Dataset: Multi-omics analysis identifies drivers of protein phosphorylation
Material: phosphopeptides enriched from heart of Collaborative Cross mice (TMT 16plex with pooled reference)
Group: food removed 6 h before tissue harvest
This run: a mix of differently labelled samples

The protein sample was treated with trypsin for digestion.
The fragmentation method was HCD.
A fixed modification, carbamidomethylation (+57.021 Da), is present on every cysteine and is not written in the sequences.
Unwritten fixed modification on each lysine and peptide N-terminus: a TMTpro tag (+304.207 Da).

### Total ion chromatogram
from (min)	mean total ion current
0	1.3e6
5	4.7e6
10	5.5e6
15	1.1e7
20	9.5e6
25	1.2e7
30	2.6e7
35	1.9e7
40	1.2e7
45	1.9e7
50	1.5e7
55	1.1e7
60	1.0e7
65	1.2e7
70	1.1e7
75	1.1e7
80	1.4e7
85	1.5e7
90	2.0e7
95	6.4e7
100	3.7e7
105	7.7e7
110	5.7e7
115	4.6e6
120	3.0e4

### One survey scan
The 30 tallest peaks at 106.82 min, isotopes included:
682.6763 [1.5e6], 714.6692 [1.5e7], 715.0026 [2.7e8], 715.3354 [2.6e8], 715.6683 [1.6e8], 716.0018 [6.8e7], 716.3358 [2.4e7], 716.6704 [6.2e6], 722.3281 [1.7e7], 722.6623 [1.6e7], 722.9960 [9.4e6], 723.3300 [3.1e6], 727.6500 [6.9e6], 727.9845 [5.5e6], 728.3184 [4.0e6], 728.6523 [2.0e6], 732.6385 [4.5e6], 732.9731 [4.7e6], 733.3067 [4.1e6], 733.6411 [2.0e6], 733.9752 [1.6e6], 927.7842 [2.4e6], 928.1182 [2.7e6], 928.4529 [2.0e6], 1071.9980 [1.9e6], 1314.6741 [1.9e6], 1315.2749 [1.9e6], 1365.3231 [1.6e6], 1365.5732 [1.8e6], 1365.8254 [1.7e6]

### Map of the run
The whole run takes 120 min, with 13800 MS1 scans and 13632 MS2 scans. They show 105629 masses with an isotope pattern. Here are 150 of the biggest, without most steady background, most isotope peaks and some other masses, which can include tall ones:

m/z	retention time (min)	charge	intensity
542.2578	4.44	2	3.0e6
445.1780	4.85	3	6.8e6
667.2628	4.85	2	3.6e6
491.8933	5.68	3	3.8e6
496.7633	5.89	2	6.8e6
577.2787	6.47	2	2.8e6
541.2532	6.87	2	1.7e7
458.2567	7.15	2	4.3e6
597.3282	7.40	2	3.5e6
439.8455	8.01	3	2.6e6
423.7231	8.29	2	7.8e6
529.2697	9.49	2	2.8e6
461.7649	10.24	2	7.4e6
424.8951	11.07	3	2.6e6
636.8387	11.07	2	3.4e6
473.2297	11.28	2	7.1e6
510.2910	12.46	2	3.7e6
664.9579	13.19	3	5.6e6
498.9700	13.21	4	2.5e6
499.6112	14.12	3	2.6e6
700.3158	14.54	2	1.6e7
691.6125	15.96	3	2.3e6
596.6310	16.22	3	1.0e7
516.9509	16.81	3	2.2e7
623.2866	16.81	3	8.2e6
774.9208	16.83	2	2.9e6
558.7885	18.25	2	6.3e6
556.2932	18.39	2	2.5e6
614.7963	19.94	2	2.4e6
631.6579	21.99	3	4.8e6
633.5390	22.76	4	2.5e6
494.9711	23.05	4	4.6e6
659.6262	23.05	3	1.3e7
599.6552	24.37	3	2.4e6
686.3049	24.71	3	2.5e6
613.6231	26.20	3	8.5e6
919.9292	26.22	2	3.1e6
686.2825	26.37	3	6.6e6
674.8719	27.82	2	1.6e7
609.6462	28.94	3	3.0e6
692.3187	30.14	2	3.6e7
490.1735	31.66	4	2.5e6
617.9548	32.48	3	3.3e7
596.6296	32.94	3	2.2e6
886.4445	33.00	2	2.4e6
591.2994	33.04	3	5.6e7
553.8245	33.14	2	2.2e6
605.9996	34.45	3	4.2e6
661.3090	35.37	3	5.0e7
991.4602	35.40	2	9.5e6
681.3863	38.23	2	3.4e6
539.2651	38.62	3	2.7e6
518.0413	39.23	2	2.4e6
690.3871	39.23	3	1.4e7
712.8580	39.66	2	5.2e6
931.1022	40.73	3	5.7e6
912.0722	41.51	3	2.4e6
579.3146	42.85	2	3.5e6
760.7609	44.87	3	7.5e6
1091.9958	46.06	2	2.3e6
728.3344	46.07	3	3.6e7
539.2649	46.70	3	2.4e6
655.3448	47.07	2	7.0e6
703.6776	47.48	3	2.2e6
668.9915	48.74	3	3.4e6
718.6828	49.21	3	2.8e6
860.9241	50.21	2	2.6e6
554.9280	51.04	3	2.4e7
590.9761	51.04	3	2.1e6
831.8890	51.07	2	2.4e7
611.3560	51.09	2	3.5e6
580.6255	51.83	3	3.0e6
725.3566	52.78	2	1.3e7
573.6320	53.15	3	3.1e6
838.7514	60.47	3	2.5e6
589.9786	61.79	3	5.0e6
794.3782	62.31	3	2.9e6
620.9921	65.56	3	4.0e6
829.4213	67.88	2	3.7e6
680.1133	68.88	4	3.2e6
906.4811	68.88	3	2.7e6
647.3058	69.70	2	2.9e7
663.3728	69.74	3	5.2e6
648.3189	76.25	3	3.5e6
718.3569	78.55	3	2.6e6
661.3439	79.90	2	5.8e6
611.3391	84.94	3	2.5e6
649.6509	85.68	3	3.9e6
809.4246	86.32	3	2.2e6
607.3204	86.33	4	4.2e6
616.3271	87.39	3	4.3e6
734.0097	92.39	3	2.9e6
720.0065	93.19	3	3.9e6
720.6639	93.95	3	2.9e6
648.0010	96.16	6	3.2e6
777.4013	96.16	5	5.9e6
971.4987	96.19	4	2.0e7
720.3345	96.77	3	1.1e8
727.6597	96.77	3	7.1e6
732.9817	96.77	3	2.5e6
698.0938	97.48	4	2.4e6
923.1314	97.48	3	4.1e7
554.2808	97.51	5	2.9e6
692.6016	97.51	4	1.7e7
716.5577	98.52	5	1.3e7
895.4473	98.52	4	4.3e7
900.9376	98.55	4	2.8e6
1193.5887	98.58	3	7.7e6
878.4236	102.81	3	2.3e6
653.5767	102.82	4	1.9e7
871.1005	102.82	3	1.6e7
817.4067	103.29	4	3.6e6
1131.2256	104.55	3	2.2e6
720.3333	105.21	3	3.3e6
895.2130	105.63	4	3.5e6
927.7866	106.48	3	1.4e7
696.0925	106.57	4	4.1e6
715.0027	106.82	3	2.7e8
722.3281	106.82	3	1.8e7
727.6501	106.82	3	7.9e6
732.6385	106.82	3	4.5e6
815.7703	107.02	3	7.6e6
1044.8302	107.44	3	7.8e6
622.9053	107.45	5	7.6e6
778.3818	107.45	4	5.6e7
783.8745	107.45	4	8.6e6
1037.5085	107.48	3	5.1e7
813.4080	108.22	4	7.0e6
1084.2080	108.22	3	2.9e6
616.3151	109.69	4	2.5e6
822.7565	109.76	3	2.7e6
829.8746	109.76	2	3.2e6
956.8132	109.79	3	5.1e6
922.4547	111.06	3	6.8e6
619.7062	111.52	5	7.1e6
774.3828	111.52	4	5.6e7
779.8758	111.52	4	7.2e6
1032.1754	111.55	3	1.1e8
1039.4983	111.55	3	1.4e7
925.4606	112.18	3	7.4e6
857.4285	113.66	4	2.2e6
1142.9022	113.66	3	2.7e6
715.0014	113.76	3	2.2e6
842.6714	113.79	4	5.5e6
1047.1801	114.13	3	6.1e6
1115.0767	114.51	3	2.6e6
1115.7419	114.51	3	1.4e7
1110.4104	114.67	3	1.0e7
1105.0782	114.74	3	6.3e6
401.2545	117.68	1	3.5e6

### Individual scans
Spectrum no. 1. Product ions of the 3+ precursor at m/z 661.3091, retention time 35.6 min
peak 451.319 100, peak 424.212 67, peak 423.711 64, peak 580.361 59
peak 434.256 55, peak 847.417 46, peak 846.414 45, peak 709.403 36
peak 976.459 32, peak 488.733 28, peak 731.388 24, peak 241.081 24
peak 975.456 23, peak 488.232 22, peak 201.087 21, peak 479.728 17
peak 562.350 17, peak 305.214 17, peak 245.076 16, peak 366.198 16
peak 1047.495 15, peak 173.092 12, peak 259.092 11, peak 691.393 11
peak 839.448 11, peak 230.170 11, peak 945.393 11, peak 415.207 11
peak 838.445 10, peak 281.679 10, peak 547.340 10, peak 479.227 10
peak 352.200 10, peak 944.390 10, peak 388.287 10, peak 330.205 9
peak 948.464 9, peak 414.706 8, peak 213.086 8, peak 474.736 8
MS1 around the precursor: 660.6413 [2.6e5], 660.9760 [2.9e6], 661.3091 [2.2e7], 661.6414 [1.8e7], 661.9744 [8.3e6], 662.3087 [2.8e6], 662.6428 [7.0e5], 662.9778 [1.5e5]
Fragment ions:
- y1 +K, 451.319
- y2 +E, 580.361
- y3 +E, 709.403
- y4 +E, 838.445
- b1 +E, 434.256
- b2 +I, 547.340
- b5 +S[Phospho]DD, 944.390
- y2-H2O, 562.350
- y2-H2O++, 281.679
- y3-H2O, 691.393
- b4-H3PO4, 731.388
- b5-H3PO4, 846.414
- b6-H3PO4, 975.456
- int EA-CO, 173.092
- int EA, 201.087
- int EE-H2O, 241.081
- int DE, 245.076
- int EE, 259.092
- cleaved tag, 305.214
- b5-H3PO4 13C, 847.417
- b5 13C, 945.393
Top hit: EIS[Phospho]DDEAEEEK (99%)

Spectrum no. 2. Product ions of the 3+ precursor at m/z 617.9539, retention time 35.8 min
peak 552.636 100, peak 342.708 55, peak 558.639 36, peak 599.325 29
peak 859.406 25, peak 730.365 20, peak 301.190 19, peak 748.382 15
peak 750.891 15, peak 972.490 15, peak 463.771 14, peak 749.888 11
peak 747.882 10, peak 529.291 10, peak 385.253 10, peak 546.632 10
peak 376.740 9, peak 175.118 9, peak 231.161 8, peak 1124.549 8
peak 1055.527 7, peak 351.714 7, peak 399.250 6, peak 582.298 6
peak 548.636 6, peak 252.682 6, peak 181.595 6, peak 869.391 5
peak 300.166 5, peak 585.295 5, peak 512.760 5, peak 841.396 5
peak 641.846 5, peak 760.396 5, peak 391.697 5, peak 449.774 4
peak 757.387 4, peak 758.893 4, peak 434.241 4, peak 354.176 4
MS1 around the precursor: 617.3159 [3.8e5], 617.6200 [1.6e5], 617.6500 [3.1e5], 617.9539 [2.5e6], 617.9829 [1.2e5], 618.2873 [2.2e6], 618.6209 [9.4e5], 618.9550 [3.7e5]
Fragment ions:
- y1 +R, 175.118
- y5, 599.325
- y5++, 300.166
- y6 +M, 730.365
- y7 +E, 859.406
- y8 +I, 972.490
- b1++ +R, 231.161
- y5-NH3, 582.298
- y7-H2O, 841.396
- y9-H3PO4, 1055.527
- b3-H3PO4++, 301.190
- b4-H3PO4++, 391.697
- b6-H3PO4++, 512.760
- precursor-H3PO4+++, 585.295
- int PQQ, 354.176
Top hit: RAS[Phospho]T[Phospho]IEMPQQAR (99%)

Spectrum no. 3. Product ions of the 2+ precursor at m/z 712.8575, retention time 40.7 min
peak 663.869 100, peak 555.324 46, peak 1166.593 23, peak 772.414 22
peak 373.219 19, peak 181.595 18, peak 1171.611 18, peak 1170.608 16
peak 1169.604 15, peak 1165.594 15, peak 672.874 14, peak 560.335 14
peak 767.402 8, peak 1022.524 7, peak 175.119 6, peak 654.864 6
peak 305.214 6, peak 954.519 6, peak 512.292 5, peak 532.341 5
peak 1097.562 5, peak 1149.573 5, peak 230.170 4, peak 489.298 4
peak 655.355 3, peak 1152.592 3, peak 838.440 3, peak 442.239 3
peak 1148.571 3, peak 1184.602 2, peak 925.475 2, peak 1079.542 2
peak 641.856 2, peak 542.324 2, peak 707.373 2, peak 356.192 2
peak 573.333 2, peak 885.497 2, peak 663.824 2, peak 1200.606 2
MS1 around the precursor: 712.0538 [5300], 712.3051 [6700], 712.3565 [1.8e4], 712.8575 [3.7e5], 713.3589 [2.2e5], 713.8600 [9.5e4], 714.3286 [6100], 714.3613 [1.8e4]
Fragment ions:
- y1 +R, 175.119
- y3 +PT, 373.219
- b2 +PS, 489.298
- b3 +A, 560.335
- b5 +PD, 772.414
- b6 +L, 885.497
- y3-NH3, 356.192
- y4-H3PO4, 442.239
- y5-H3PO4, 555.324
- y7-H3PO4, 767.402
- y8-H3PO4, 838.440
- y9-H3PO4, 925.475
- b3-H2O, 542.324
- b7-H3PO4, 954.519
- a3, 532.341
- precursor-H3PO4++, 663.869
- cleaved tag, 305.214
Top hit: PSAPDLS[Phospho]PTR (99%)

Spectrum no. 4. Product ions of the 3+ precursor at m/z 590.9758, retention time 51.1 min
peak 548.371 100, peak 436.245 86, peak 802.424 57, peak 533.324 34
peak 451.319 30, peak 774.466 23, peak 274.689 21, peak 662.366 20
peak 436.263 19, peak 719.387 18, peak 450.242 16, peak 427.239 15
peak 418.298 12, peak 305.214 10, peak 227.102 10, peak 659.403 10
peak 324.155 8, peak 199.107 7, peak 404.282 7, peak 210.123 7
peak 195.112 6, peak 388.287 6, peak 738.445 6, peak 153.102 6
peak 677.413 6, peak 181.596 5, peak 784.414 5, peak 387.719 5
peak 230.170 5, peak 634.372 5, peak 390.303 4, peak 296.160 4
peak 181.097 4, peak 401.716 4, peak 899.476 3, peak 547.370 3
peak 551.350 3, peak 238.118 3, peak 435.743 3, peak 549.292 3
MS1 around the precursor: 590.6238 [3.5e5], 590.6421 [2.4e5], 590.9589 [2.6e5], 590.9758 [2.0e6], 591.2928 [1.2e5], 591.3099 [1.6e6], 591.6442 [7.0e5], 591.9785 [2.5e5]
Fragment ions:
- y1 +K, 451.319
- y2 +P, 548.371
- y2++, 274.689
- y3 +E, 677.413
- y4 +P, 774.466
- y5++ +P, 436.263
- b1 +L, 418.298
- b2 +D, 533.324
- b3 +E, 662.366
- b4 +G, 719.387
- y3-H2O, 659.403
- b5-H3PO4, 802.424
- b6-H3PO4, 899.476
- a1, 390.303
- a3, 634.372
- int PP, 195.112
- int PE-CO, 199.107
- int PE, 227.102
- int PPE, 324.155
- cleaved tag, 305.214
Top hit: LDEGT[Phospho]PPEPK (99%)

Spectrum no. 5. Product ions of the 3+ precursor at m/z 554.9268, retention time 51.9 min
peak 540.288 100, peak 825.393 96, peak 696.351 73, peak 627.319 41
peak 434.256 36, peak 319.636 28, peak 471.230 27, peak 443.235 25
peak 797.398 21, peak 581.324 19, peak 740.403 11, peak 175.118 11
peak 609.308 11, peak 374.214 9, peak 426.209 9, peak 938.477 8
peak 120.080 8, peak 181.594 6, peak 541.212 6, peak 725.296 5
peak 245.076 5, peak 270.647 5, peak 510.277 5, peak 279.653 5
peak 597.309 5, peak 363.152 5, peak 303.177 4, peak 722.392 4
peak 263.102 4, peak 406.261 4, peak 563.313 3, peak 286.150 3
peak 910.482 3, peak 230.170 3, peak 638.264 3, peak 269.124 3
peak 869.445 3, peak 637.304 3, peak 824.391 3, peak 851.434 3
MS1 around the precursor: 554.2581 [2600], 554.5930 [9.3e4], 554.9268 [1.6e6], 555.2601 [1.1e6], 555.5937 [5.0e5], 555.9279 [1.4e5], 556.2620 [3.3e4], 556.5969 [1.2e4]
Fragment ions:
- y1 +R, 175.118
- y2 +Q, 303.177
- y3 +A, 374.214
- y4 +S[Phospho], 541.212
- y5 +P, 638.264
- y5++, 319.636
- y6 +S, 725.296
- y6++, 363.152
- b1 +E, 434.256
- b2 +F, 581.324
- b3 +D, 696.351
- b4 +E, 825.393
- b5 +L, 938.477
- y2-NH3, 286.150
- y4-H3PO4, 443.235
- y5-H3PO4, 540.288
- y5-H3PO4++, 270.647
- y6-H3PO4, 627.319
- y7-H3PO4, 740.403
- y8-H3PO4, 869.445
- b2-H2O, 563.313
- a1, 406.261
- a4, 797.398
- a5, 910.482
- int DE, 245.076
- int FD, 263.102
- immonium F, 120.080
Top hit: EFDELSPS[Phospho]AQR (99%)

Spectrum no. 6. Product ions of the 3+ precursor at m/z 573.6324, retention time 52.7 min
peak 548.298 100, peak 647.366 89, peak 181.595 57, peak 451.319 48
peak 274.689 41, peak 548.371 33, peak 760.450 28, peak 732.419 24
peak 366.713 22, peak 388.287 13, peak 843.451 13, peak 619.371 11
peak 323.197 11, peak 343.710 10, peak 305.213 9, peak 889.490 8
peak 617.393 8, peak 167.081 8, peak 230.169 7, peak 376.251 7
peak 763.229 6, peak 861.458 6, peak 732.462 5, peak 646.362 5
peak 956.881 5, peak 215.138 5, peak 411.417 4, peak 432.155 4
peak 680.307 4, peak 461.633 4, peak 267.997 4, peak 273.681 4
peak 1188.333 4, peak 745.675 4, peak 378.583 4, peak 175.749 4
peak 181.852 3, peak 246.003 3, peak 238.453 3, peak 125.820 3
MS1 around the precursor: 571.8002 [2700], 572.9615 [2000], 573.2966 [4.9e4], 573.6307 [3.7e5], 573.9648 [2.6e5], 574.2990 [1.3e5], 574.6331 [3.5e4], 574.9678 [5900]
Fragment ions:
- y1 +K, 451.319
- y2 +P, 548.371
- y2++, 274.689
- b1 +A, 376.251
- b3 +GD, 548.298
- b4 +V, 647.366
- b5 +L, 760.450
- b6 +E, 889.490
- y3-H3PO4, 617.393
- y4-H3PO4, 732.419
- y4-H3PO4++, 366.713
- y5-H3PO4, 861.458
- a4, 619.371
- cleaved tag, 305.213
Top hit: AGDVLEDS[Phospho]PK (99%)

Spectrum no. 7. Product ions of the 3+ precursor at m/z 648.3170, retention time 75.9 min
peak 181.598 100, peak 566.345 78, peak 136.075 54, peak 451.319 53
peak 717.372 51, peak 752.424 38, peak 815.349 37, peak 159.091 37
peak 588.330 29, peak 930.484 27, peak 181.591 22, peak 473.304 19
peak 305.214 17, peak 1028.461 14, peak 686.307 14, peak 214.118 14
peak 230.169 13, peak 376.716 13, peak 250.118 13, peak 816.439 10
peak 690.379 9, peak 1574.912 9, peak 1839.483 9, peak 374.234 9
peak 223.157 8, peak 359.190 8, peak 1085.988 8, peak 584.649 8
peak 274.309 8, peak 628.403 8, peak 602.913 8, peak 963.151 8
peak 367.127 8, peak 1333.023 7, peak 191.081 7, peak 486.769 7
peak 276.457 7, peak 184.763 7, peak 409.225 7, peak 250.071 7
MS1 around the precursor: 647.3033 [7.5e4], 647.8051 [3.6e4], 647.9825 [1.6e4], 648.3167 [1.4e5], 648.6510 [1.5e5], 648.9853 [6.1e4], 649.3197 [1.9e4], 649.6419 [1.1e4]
Fragment ions:
- y1 +K, 451.319
- y2 +D, 566.345
- y3 +W, 752.424
- y3++, 376.716
- b3 +S[Phospho]VD, 686.307
- b4 +E, 815.349
- b6 +VN, 1028.461
- b2-H3PO4, 473.304
- b3-H3PO4, 588.330
- b4-H3PO4, 717.372
- b5-H3PO4, 816.439
- b6-H3PO4, 930.484
- int VN, 214.118
- immonium Y, 136.075
- immonium W, 159.091
- cleaved tag, 305.214
Top hit: S[Phospho]VDEVNYWDK (99%)

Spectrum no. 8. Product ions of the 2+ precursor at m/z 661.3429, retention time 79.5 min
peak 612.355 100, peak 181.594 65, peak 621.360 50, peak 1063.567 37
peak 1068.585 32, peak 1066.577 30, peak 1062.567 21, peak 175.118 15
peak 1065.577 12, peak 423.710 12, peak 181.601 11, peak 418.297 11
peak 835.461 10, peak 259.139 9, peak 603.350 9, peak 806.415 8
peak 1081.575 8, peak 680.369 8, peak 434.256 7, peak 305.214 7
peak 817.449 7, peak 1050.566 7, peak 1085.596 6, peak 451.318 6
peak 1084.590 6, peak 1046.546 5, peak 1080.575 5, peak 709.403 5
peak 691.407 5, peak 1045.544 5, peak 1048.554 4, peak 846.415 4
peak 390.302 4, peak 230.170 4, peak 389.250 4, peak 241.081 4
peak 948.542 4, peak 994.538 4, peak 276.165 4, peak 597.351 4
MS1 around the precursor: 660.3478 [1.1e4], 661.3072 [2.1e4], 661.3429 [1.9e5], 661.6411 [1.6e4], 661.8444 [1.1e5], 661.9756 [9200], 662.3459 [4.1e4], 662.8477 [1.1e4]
Fragment ions:
- y1 +R, 175.118
- y2 +T, 276.165
- y3 +I, 389.250
- y6 +FGS, 680.369
- b1 +L, 418.297
- y2-NH3, 259.139
- y8-H3PO4, 806.415
- b4-H3PO4, 691.407
- b6-H3PO4, 835.461
- b7-H3PO4, 948.542
- a1, 390.302
- precursor-H3PO4++, 612.355
- cleaved tag, 305.214
Top hit: LGS[Phospho]FGSITR (98%)

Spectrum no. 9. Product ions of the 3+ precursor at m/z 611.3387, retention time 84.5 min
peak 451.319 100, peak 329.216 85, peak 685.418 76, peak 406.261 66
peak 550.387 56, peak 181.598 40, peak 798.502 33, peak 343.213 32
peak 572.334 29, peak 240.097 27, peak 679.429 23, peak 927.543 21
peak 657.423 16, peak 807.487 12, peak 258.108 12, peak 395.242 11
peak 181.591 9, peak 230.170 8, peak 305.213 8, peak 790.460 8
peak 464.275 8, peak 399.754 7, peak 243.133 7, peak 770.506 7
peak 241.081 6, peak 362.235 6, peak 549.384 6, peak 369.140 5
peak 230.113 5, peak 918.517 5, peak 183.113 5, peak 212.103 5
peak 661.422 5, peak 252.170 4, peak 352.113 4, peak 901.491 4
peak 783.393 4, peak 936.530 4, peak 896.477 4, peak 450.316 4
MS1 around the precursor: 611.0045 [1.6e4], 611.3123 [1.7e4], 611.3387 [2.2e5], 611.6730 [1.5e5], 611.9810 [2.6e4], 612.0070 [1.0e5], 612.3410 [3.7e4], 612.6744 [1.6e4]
Fragment ions:
- y1 +K, 451.319
- y2 +V, 550.387
- y3 +E, 679.429
- y4 +Q, 807.487
- y5 +E, 936.530
- b1 +T, 406.261
- b4 +PS[Phospho]L, 783.393
- b5 +L, 896.477
- y3-H2O, 661.422
- y4-NH3, 790.460
- y4-H2O++, 395.242
- y5-H2O, 918.517
- b3-H3PO4, 572.334
- b4-H3PO4, 685.418
- b5-H3PO4, 798.502
- b6-H3PO4, 927.543
- int EQ-CO, 230.113
- int EQ-H2O, 240.097
- int LE, 243.133
- int EQ, 258.108
- cleaved tag, 305.213
Top hit: TPS[Phospho]LLEQEVK (98%)

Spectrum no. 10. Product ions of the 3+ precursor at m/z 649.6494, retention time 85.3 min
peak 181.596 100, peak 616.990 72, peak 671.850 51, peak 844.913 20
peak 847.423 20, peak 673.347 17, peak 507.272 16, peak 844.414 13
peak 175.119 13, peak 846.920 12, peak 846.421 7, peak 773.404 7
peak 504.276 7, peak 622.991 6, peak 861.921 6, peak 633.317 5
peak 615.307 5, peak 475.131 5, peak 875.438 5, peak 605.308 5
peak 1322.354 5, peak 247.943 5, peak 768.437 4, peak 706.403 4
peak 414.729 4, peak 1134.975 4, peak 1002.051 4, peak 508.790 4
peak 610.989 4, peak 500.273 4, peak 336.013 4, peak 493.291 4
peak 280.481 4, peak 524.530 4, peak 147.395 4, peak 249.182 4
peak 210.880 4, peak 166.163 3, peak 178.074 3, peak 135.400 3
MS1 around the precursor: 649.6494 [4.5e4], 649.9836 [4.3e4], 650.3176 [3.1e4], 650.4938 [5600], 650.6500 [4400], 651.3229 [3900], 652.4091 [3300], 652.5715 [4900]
Fragment ions:
- y1 +R, 175.119
- y4 +ISE, 504.276
- y5 +E, 633.317
- y7 +LE, 875.438
- b2 +SD, 507.272
- y5-H2O, 615.307
- y11-H3PO4++, 671.850
- b9-H3PO4++, 673.347
- b11-H3PO4++, 773.404
- precursor-H3PO4+++, 616.990
Top hit: SDLS[Phospho]RELEEISER (99%)

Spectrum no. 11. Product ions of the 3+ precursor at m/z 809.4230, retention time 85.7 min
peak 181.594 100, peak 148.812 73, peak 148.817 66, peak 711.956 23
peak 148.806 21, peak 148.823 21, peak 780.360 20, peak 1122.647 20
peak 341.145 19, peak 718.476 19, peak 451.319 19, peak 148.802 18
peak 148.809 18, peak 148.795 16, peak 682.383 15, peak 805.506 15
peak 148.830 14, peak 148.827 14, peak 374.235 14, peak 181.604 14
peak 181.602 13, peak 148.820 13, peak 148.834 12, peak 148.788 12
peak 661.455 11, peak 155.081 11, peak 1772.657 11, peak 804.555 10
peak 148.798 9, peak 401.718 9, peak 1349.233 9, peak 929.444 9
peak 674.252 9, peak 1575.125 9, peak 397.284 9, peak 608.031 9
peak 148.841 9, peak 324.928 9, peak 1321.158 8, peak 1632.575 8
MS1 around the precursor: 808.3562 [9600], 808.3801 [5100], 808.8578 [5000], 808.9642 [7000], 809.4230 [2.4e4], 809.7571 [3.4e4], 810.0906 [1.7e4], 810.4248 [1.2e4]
Fragment ions:
- y1 +K, 451.319
- y3 +PL, 661.455
- y4 +G, 718.476
- y5 +S, 805.506
- y8 +PGY, 1122.647
- b4, 780.360
- b4-H3PO4, 682.383
Top hit: S[Phospho]PPNPENIAPGYSGPLK (90%)

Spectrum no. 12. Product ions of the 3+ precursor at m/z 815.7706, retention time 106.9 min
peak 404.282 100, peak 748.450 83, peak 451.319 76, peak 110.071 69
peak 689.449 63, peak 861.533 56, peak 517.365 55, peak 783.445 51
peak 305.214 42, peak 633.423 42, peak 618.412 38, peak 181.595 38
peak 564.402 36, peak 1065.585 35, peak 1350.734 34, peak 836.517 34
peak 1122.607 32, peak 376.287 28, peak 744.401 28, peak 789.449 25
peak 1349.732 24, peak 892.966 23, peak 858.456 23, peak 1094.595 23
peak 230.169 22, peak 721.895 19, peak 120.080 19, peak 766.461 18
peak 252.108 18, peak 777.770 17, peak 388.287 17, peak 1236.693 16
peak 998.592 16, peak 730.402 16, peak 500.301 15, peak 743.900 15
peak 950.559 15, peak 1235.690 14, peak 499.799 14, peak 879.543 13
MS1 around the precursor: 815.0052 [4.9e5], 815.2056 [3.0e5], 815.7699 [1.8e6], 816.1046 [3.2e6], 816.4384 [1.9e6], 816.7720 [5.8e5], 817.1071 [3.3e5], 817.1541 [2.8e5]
Fragment ions:
- y1 +K, 451.319
- y2 +L, 564.402
- b1 +V, 404.282
- b2 +I, 517.365
- b3 +T, 618.412
- b4 +A, 689.449
- b5 +F, 836.517
- b6 +N, 950.559
- b7 +D, 1065.585
- b8 +G, 1122.607
- b9 +L, 1235.690
- b10 +N, 1349.732
- b11++ +H, 743.900
- y3-H3PO4, 633.423
- y4-H3PO4, 748.450
- y5-H3PO4, 861.533
- y6-H3PO4, 998.592
- y6-H3PO4++, 499.799
- a1, 376.287
- int NH, 252.108
- immonium H, 110.071
- immonium F, 120.080
- cleaved tag, 305.214
- y6-H3PO4++ 13C, 500.301
- b9 13C, 1236.693
- b10 13C, 1350.734
Top hit: VITAFNDGLNHLDS[Phospho]LK (99%)

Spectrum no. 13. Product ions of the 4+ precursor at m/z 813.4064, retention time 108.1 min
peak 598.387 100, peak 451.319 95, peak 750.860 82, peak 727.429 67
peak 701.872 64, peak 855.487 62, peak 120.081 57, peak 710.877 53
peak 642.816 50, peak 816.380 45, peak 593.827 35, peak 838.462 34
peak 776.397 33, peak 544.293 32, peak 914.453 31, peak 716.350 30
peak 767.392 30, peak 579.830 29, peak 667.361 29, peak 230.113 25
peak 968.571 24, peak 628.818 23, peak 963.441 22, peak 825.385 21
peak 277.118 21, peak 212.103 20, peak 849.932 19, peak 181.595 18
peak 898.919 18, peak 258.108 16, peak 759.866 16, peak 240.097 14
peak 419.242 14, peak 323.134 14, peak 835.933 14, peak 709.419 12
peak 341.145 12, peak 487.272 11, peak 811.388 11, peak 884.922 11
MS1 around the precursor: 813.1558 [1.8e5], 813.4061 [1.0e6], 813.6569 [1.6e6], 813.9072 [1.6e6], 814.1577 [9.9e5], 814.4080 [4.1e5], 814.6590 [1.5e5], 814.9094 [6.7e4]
Fragment ions:
- y1 +K, 451.319
- y2 +F, 598.387
- y3 +E, 727.429
- y4 +Q, 855.487
- y5 +I, 968.571
- b9++, 642.816
- b10++ +F, 716.350
- b11++ +S, 759.866
- b12++ +M, 825.385
- b13++ +F, 898.919
- b14++ +E, 963.441
- y3-H2O, 709.419
- y4-NH3, 838.462
- y4-H2O++, 419.242
- b7-H3PO4++, 487.272
- b8-H3PO4++, 544.293
- b9-H3PO4++, 593.827
- b10-H3PO4++, 667.361
- b11-H3PO4++, 710.877
- b11-H2O++, 750.860
- b12-H3PO4++, 776.397
- b12-H2O++, 816.380
- b13-H3PO4++, 849.932
- b14-H3PO4++, 914.453
- int QT-H2O, 212.103
- int QT, 230.113
- int EQ-H2O, 240.097
- int EQ, 258.108
- int FE, 277.118
- immonium F, 120.081
Top hit: RIEGGSS[Phospho]NVFSMFEQTQIQEFK (55%); else RIEGGS[Phospho]SNVFSMFEQTQIQEFK (45%)
The peaks do not settle the modification site.

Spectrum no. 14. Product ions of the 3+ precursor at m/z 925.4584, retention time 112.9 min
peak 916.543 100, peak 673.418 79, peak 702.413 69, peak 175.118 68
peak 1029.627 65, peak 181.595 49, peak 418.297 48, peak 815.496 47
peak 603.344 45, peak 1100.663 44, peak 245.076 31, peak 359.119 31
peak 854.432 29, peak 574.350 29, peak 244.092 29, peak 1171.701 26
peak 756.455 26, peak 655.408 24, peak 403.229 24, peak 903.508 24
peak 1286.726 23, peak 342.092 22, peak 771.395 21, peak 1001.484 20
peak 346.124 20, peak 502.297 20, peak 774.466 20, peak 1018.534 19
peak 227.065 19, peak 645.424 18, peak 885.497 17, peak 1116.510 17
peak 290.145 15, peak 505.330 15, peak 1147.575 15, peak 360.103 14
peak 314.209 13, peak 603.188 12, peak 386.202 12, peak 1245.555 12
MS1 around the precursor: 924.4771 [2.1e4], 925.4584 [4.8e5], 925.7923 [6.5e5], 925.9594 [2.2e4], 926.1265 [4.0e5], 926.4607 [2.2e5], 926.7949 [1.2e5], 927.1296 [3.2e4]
Fragment ions:
- y1 +R, 175.118
- y2 +D, 290.145
- y3 +L, 403.229
- y4 +V, 502.297
- y5 +T, 603.344
- y6 +V, 702.413
- y7 +I, 815.496
- y8 +T, 916.543
- y9 +L, 1029.627
- y10 +A, 1100.663
- y11 +A, 1171.701
- y12 +D, 1286.726
- b1 +L, 418.297
- b2 +S, 505.330
- b4 +S[Phospho]V, 771.395
- b6 +TE, 1001.484
- b7 +D, 1116.510
- b8 +E, 1245.555
- y3-NH3, 386.202
- b3-H3PO4, 574.350
- b4-H3PO4, 673.418
- b5-H3PO4, 774.466
- b5-H2O, 854.432
- b6-H3PO4, 903.508
- b7-H3PO4, 1018.534
- b8-H3PO4, 1147.575
- int ED-H2O, 227.065
- int DQ, 244.092
- int ED, 245.076
- int DED-H2O, 342.092
- int TED, 346.124
- int DQD, 359.119
- int DED, 360.103
Top hit: LSS[Phospho]VTEDEDQDAALTIVTVLDR (95%)

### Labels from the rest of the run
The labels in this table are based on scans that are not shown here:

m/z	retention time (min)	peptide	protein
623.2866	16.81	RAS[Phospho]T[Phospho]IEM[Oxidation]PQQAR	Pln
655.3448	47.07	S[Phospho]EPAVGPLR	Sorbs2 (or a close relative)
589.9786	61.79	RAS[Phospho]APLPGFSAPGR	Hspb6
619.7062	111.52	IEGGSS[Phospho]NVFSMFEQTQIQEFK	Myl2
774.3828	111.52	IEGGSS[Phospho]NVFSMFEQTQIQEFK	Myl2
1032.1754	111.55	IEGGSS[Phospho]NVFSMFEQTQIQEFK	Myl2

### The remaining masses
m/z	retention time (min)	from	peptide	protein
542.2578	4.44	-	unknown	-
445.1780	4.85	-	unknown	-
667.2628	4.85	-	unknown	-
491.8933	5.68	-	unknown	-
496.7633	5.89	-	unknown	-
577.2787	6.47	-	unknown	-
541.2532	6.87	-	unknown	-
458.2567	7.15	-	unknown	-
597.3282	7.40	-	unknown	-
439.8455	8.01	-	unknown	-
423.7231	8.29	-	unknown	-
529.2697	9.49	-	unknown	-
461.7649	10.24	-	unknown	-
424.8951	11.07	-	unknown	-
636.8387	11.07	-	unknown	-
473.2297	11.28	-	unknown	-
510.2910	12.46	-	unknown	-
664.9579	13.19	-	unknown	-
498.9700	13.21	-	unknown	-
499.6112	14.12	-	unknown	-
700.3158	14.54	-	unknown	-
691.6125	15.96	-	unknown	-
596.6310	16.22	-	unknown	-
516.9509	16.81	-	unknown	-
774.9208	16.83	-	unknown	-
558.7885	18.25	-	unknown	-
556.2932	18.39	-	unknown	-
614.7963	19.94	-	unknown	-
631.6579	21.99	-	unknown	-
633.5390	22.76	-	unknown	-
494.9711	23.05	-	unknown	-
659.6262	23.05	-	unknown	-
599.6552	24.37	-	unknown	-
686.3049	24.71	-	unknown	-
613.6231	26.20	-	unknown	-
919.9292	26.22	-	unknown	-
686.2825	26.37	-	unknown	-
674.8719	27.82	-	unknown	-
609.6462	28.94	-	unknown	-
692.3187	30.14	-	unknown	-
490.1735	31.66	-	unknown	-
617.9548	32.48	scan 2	RAS[Phospho]T[Phospho]IEMPQQAR	Pln
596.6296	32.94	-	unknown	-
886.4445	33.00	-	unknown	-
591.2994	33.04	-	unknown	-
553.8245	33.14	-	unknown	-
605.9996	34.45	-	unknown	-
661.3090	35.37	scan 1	EIS[Phospho]DDEAEEEK	Hsp90ab1
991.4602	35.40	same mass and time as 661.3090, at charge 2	EIS[Phospho]DDEAEEEK	Hsp90ab1
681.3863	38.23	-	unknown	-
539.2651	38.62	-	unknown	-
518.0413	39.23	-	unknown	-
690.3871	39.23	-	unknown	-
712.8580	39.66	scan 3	PSAPDLS[Phospho]PTR	Sorbs2 (or a close relative)
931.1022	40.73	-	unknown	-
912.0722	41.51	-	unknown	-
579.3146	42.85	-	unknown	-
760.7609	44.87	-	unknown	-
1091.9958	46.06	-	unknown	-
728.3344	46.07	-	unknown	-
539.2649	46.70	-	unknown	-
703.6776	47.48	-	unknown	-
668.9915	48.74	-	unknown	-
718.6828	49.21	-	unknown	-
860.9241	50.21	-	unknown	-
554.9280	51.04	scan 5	EFDELSPS[Phospho]AQR	Atp2a2
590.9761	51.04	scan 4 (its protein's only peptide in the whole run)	LDEGT[Phospho]PPEPK	Tln2 (rests on one peptide)
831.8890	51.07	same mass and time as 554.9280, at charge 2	EFDELSPS[Phospho]AQR	Atp2a2
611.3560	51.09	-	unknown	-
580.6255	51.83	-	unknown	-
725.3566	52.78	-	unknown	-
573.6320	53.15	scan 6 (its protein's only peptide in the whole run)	AGDVLEDS[Phospho]PK	Hdgf (rests on one peptide)
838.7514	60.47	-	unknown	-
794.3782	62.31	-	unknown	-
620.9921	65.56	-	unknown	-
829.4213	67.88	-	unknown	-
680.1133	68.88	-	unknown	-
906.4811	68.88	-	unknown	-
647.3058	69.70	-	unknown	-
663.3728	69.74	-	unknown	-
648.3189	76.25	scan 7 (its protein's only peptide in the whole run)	S[Phospho]VDEVNYWDK	Bckdha (rests on one peptide)
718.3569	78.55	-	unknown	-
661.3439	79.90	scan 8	LGS[Phospho]FGSITR	Flnc
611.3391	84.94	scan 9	TPS[Phospho]LLEQEVK	Slc2a4
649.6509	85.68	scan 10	SDLS[Phospho]RELEEISER	Myh6 (or a close relative)
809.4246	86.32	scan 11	S[Phospho]PPNPENIAPGYSGPLK	Myoz2
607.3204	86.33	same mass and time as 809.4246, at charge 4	S[Phospho]PPNPENIAPGYSGPLK	Myoz2
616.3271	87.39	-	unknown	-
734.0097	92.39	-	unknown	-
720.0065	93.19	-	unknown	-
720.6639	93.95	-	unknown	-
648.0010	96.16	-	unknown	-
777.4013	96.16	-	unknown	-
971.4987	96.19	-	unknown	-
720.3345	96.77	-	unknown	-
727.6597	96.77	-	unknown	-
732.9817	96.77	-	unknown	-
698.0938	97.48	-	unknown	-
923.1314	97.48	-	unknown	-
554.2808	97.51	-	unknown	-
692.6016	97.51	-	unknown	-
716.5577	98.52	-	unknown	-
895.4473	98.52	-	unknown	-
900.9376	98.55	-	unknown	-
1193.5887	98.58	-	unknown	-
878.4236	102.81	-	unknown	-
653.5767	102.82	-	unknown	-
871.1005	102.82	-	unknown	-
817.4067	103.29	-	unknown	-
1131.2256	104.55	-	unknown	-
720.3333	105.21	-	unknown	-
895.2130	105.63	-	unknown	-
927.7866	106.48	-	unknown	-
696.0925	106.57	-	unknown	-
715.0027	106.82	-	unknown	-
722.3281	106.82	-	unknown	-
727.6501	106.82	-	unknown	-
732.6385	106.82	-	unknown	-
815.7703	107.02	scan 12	VITAFNDGLNHLDS[Phospho]LK	Hbb-b1 (or a close relative)
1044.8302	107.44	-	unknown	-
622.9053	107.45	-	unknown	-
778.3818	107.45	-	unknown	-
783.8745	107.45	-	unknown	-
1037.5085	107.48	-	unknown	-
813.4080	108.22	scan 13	RIEGGSS[Phospho]NVFSMFEQTQIQEFK (site uncertain)	Myl2
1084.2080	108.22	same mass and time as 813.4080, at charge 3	RIEGGSS[Phospho]NVFSMFEQTQIQEFK (site uncertain)	Myl2
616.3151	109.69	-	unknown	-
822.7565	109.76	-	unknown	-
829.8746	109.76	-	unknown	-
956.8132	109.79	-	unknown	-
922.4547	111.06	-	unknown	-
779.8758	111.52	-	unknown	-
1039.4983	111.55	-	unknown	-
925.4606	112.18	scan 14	LSS[Phospho]VTEDEDQDAALTIVTVLDR	Cavin4
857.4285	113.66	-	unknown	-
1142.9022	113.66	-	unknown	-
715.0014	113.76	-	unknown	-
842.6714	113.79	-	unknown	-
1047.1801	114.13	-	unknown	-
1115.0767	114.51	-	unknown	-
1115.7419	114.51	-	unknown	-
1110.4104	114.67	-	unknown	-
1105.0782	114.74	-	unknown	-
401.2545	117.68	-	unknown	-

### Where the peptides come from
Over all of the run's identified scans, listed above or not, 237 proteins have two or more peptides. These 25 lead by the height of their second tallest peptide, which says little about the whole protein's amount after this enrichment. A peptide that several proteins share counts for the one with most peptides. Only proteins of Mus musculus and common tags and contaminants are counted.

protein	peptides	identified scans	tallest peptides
Myosin regulatory light chain 2, ventricular/cardiac muscle isoform (Myl2, P51667)	4	46	1.1e8 7.0e6 2.8e5
Isoform 5 of Sorbin and SH3 domain-containing protein 2 (Sorbs2, Q3UTJ2-5) (or a close relative)	9	12	7.0e6 5.2e6 2.0e4
Titin (Ttn, A2ASS6)	31	70	2.2e7 1.6e6 5.8e5
Desmin (Des, P31001)	3	9	2.1e6 1.6e6 0
Hemoglobin subunit beta-1 (Hbb-b1, P02088)	11	26	7.6e6 1.3e6 7.6e5
Myosin-6 (Myh6, Q02566)	46	73	3.9e6 1.1e6 5.9e5
Cysteine and glycine-rich protein 3 (Csrp3, P50462)	4	9	1.5e6 1.1e6 3.6e5
Tropomyosin alpha-1 chain (Tpm1, P58771)	11	54	3.3e6 8.6e5 5.6e5
Vinculin (Vcl, Q64727)	7	9	1.2e6 8.4e5 8.1e5
Heat shock protein beta-6 (Hspb6, Q5EBG6)	2	2	5.0e6 7.8e5
Isoform 2 of Sarcalumenin (Srl, Q7TQ48-1)	4	7	1.7e6 7.7e5 0
Hemoglobin subunit alpha (Hba, P01942)	4	6	1.2e6 7.6e5 4.6e5
Tensin-1 (Tns1, E9Q0S6)	14	25	8.8e5 7.3e5 3.0e5
AHNAK nucleoprotein (Ahnak, E9Q616)	16	26	7.8e5 6.3e5 1.2e5
Sorbin and SH3 domain containing 1 (Sorbs1, A0A5F8MPJ2)	10	19	1.5e6 6.0e5 5.2e5
Myoglobin (Mb, P04247)	4	8	1.3e6 6.0e5 1.8e5
ADP/ATP translocase 1 (Slc25a4, P48962)	7	14	1.4e6 4.9e5 3.4e5
Tubulin alpha-1A chain (Tuba1a, P68369) (or a close relative)	7	8	2.1e6 4.8e5 1.0e5
Isoform 3 of Titin (Ttn, A2ASS6-3)	10	16	6.1e5 4.5e5 0
Serine protease inhibitor A3K (Serpina3k, P07759)	2	5	2.0e6 4.1e5
Striated muscle-specific serine/threonine-protein kinase (Speg, Q62407)	13	26	1.1e6 3.0e5 1.4e5
LIM domain-binding protein 3 (Ldb3, Q9JKS4)	8	15	5.8e5 2.8e5 1.1e5
Bcl-2-associated transcription factor 1 (Bclaf1, Q8K019)	4	7	7.7e5 2.7e5 7.0e4
Actin, aortic smooth muscle (Acta2, P62737) (or a close relative)	11	28	1.5e6 2.6e5 1.8e5
Serine/arginine repetitive matrix protein 1 (Srrm1, Q52KI8)	5	6	5.9e5 2.6e5 0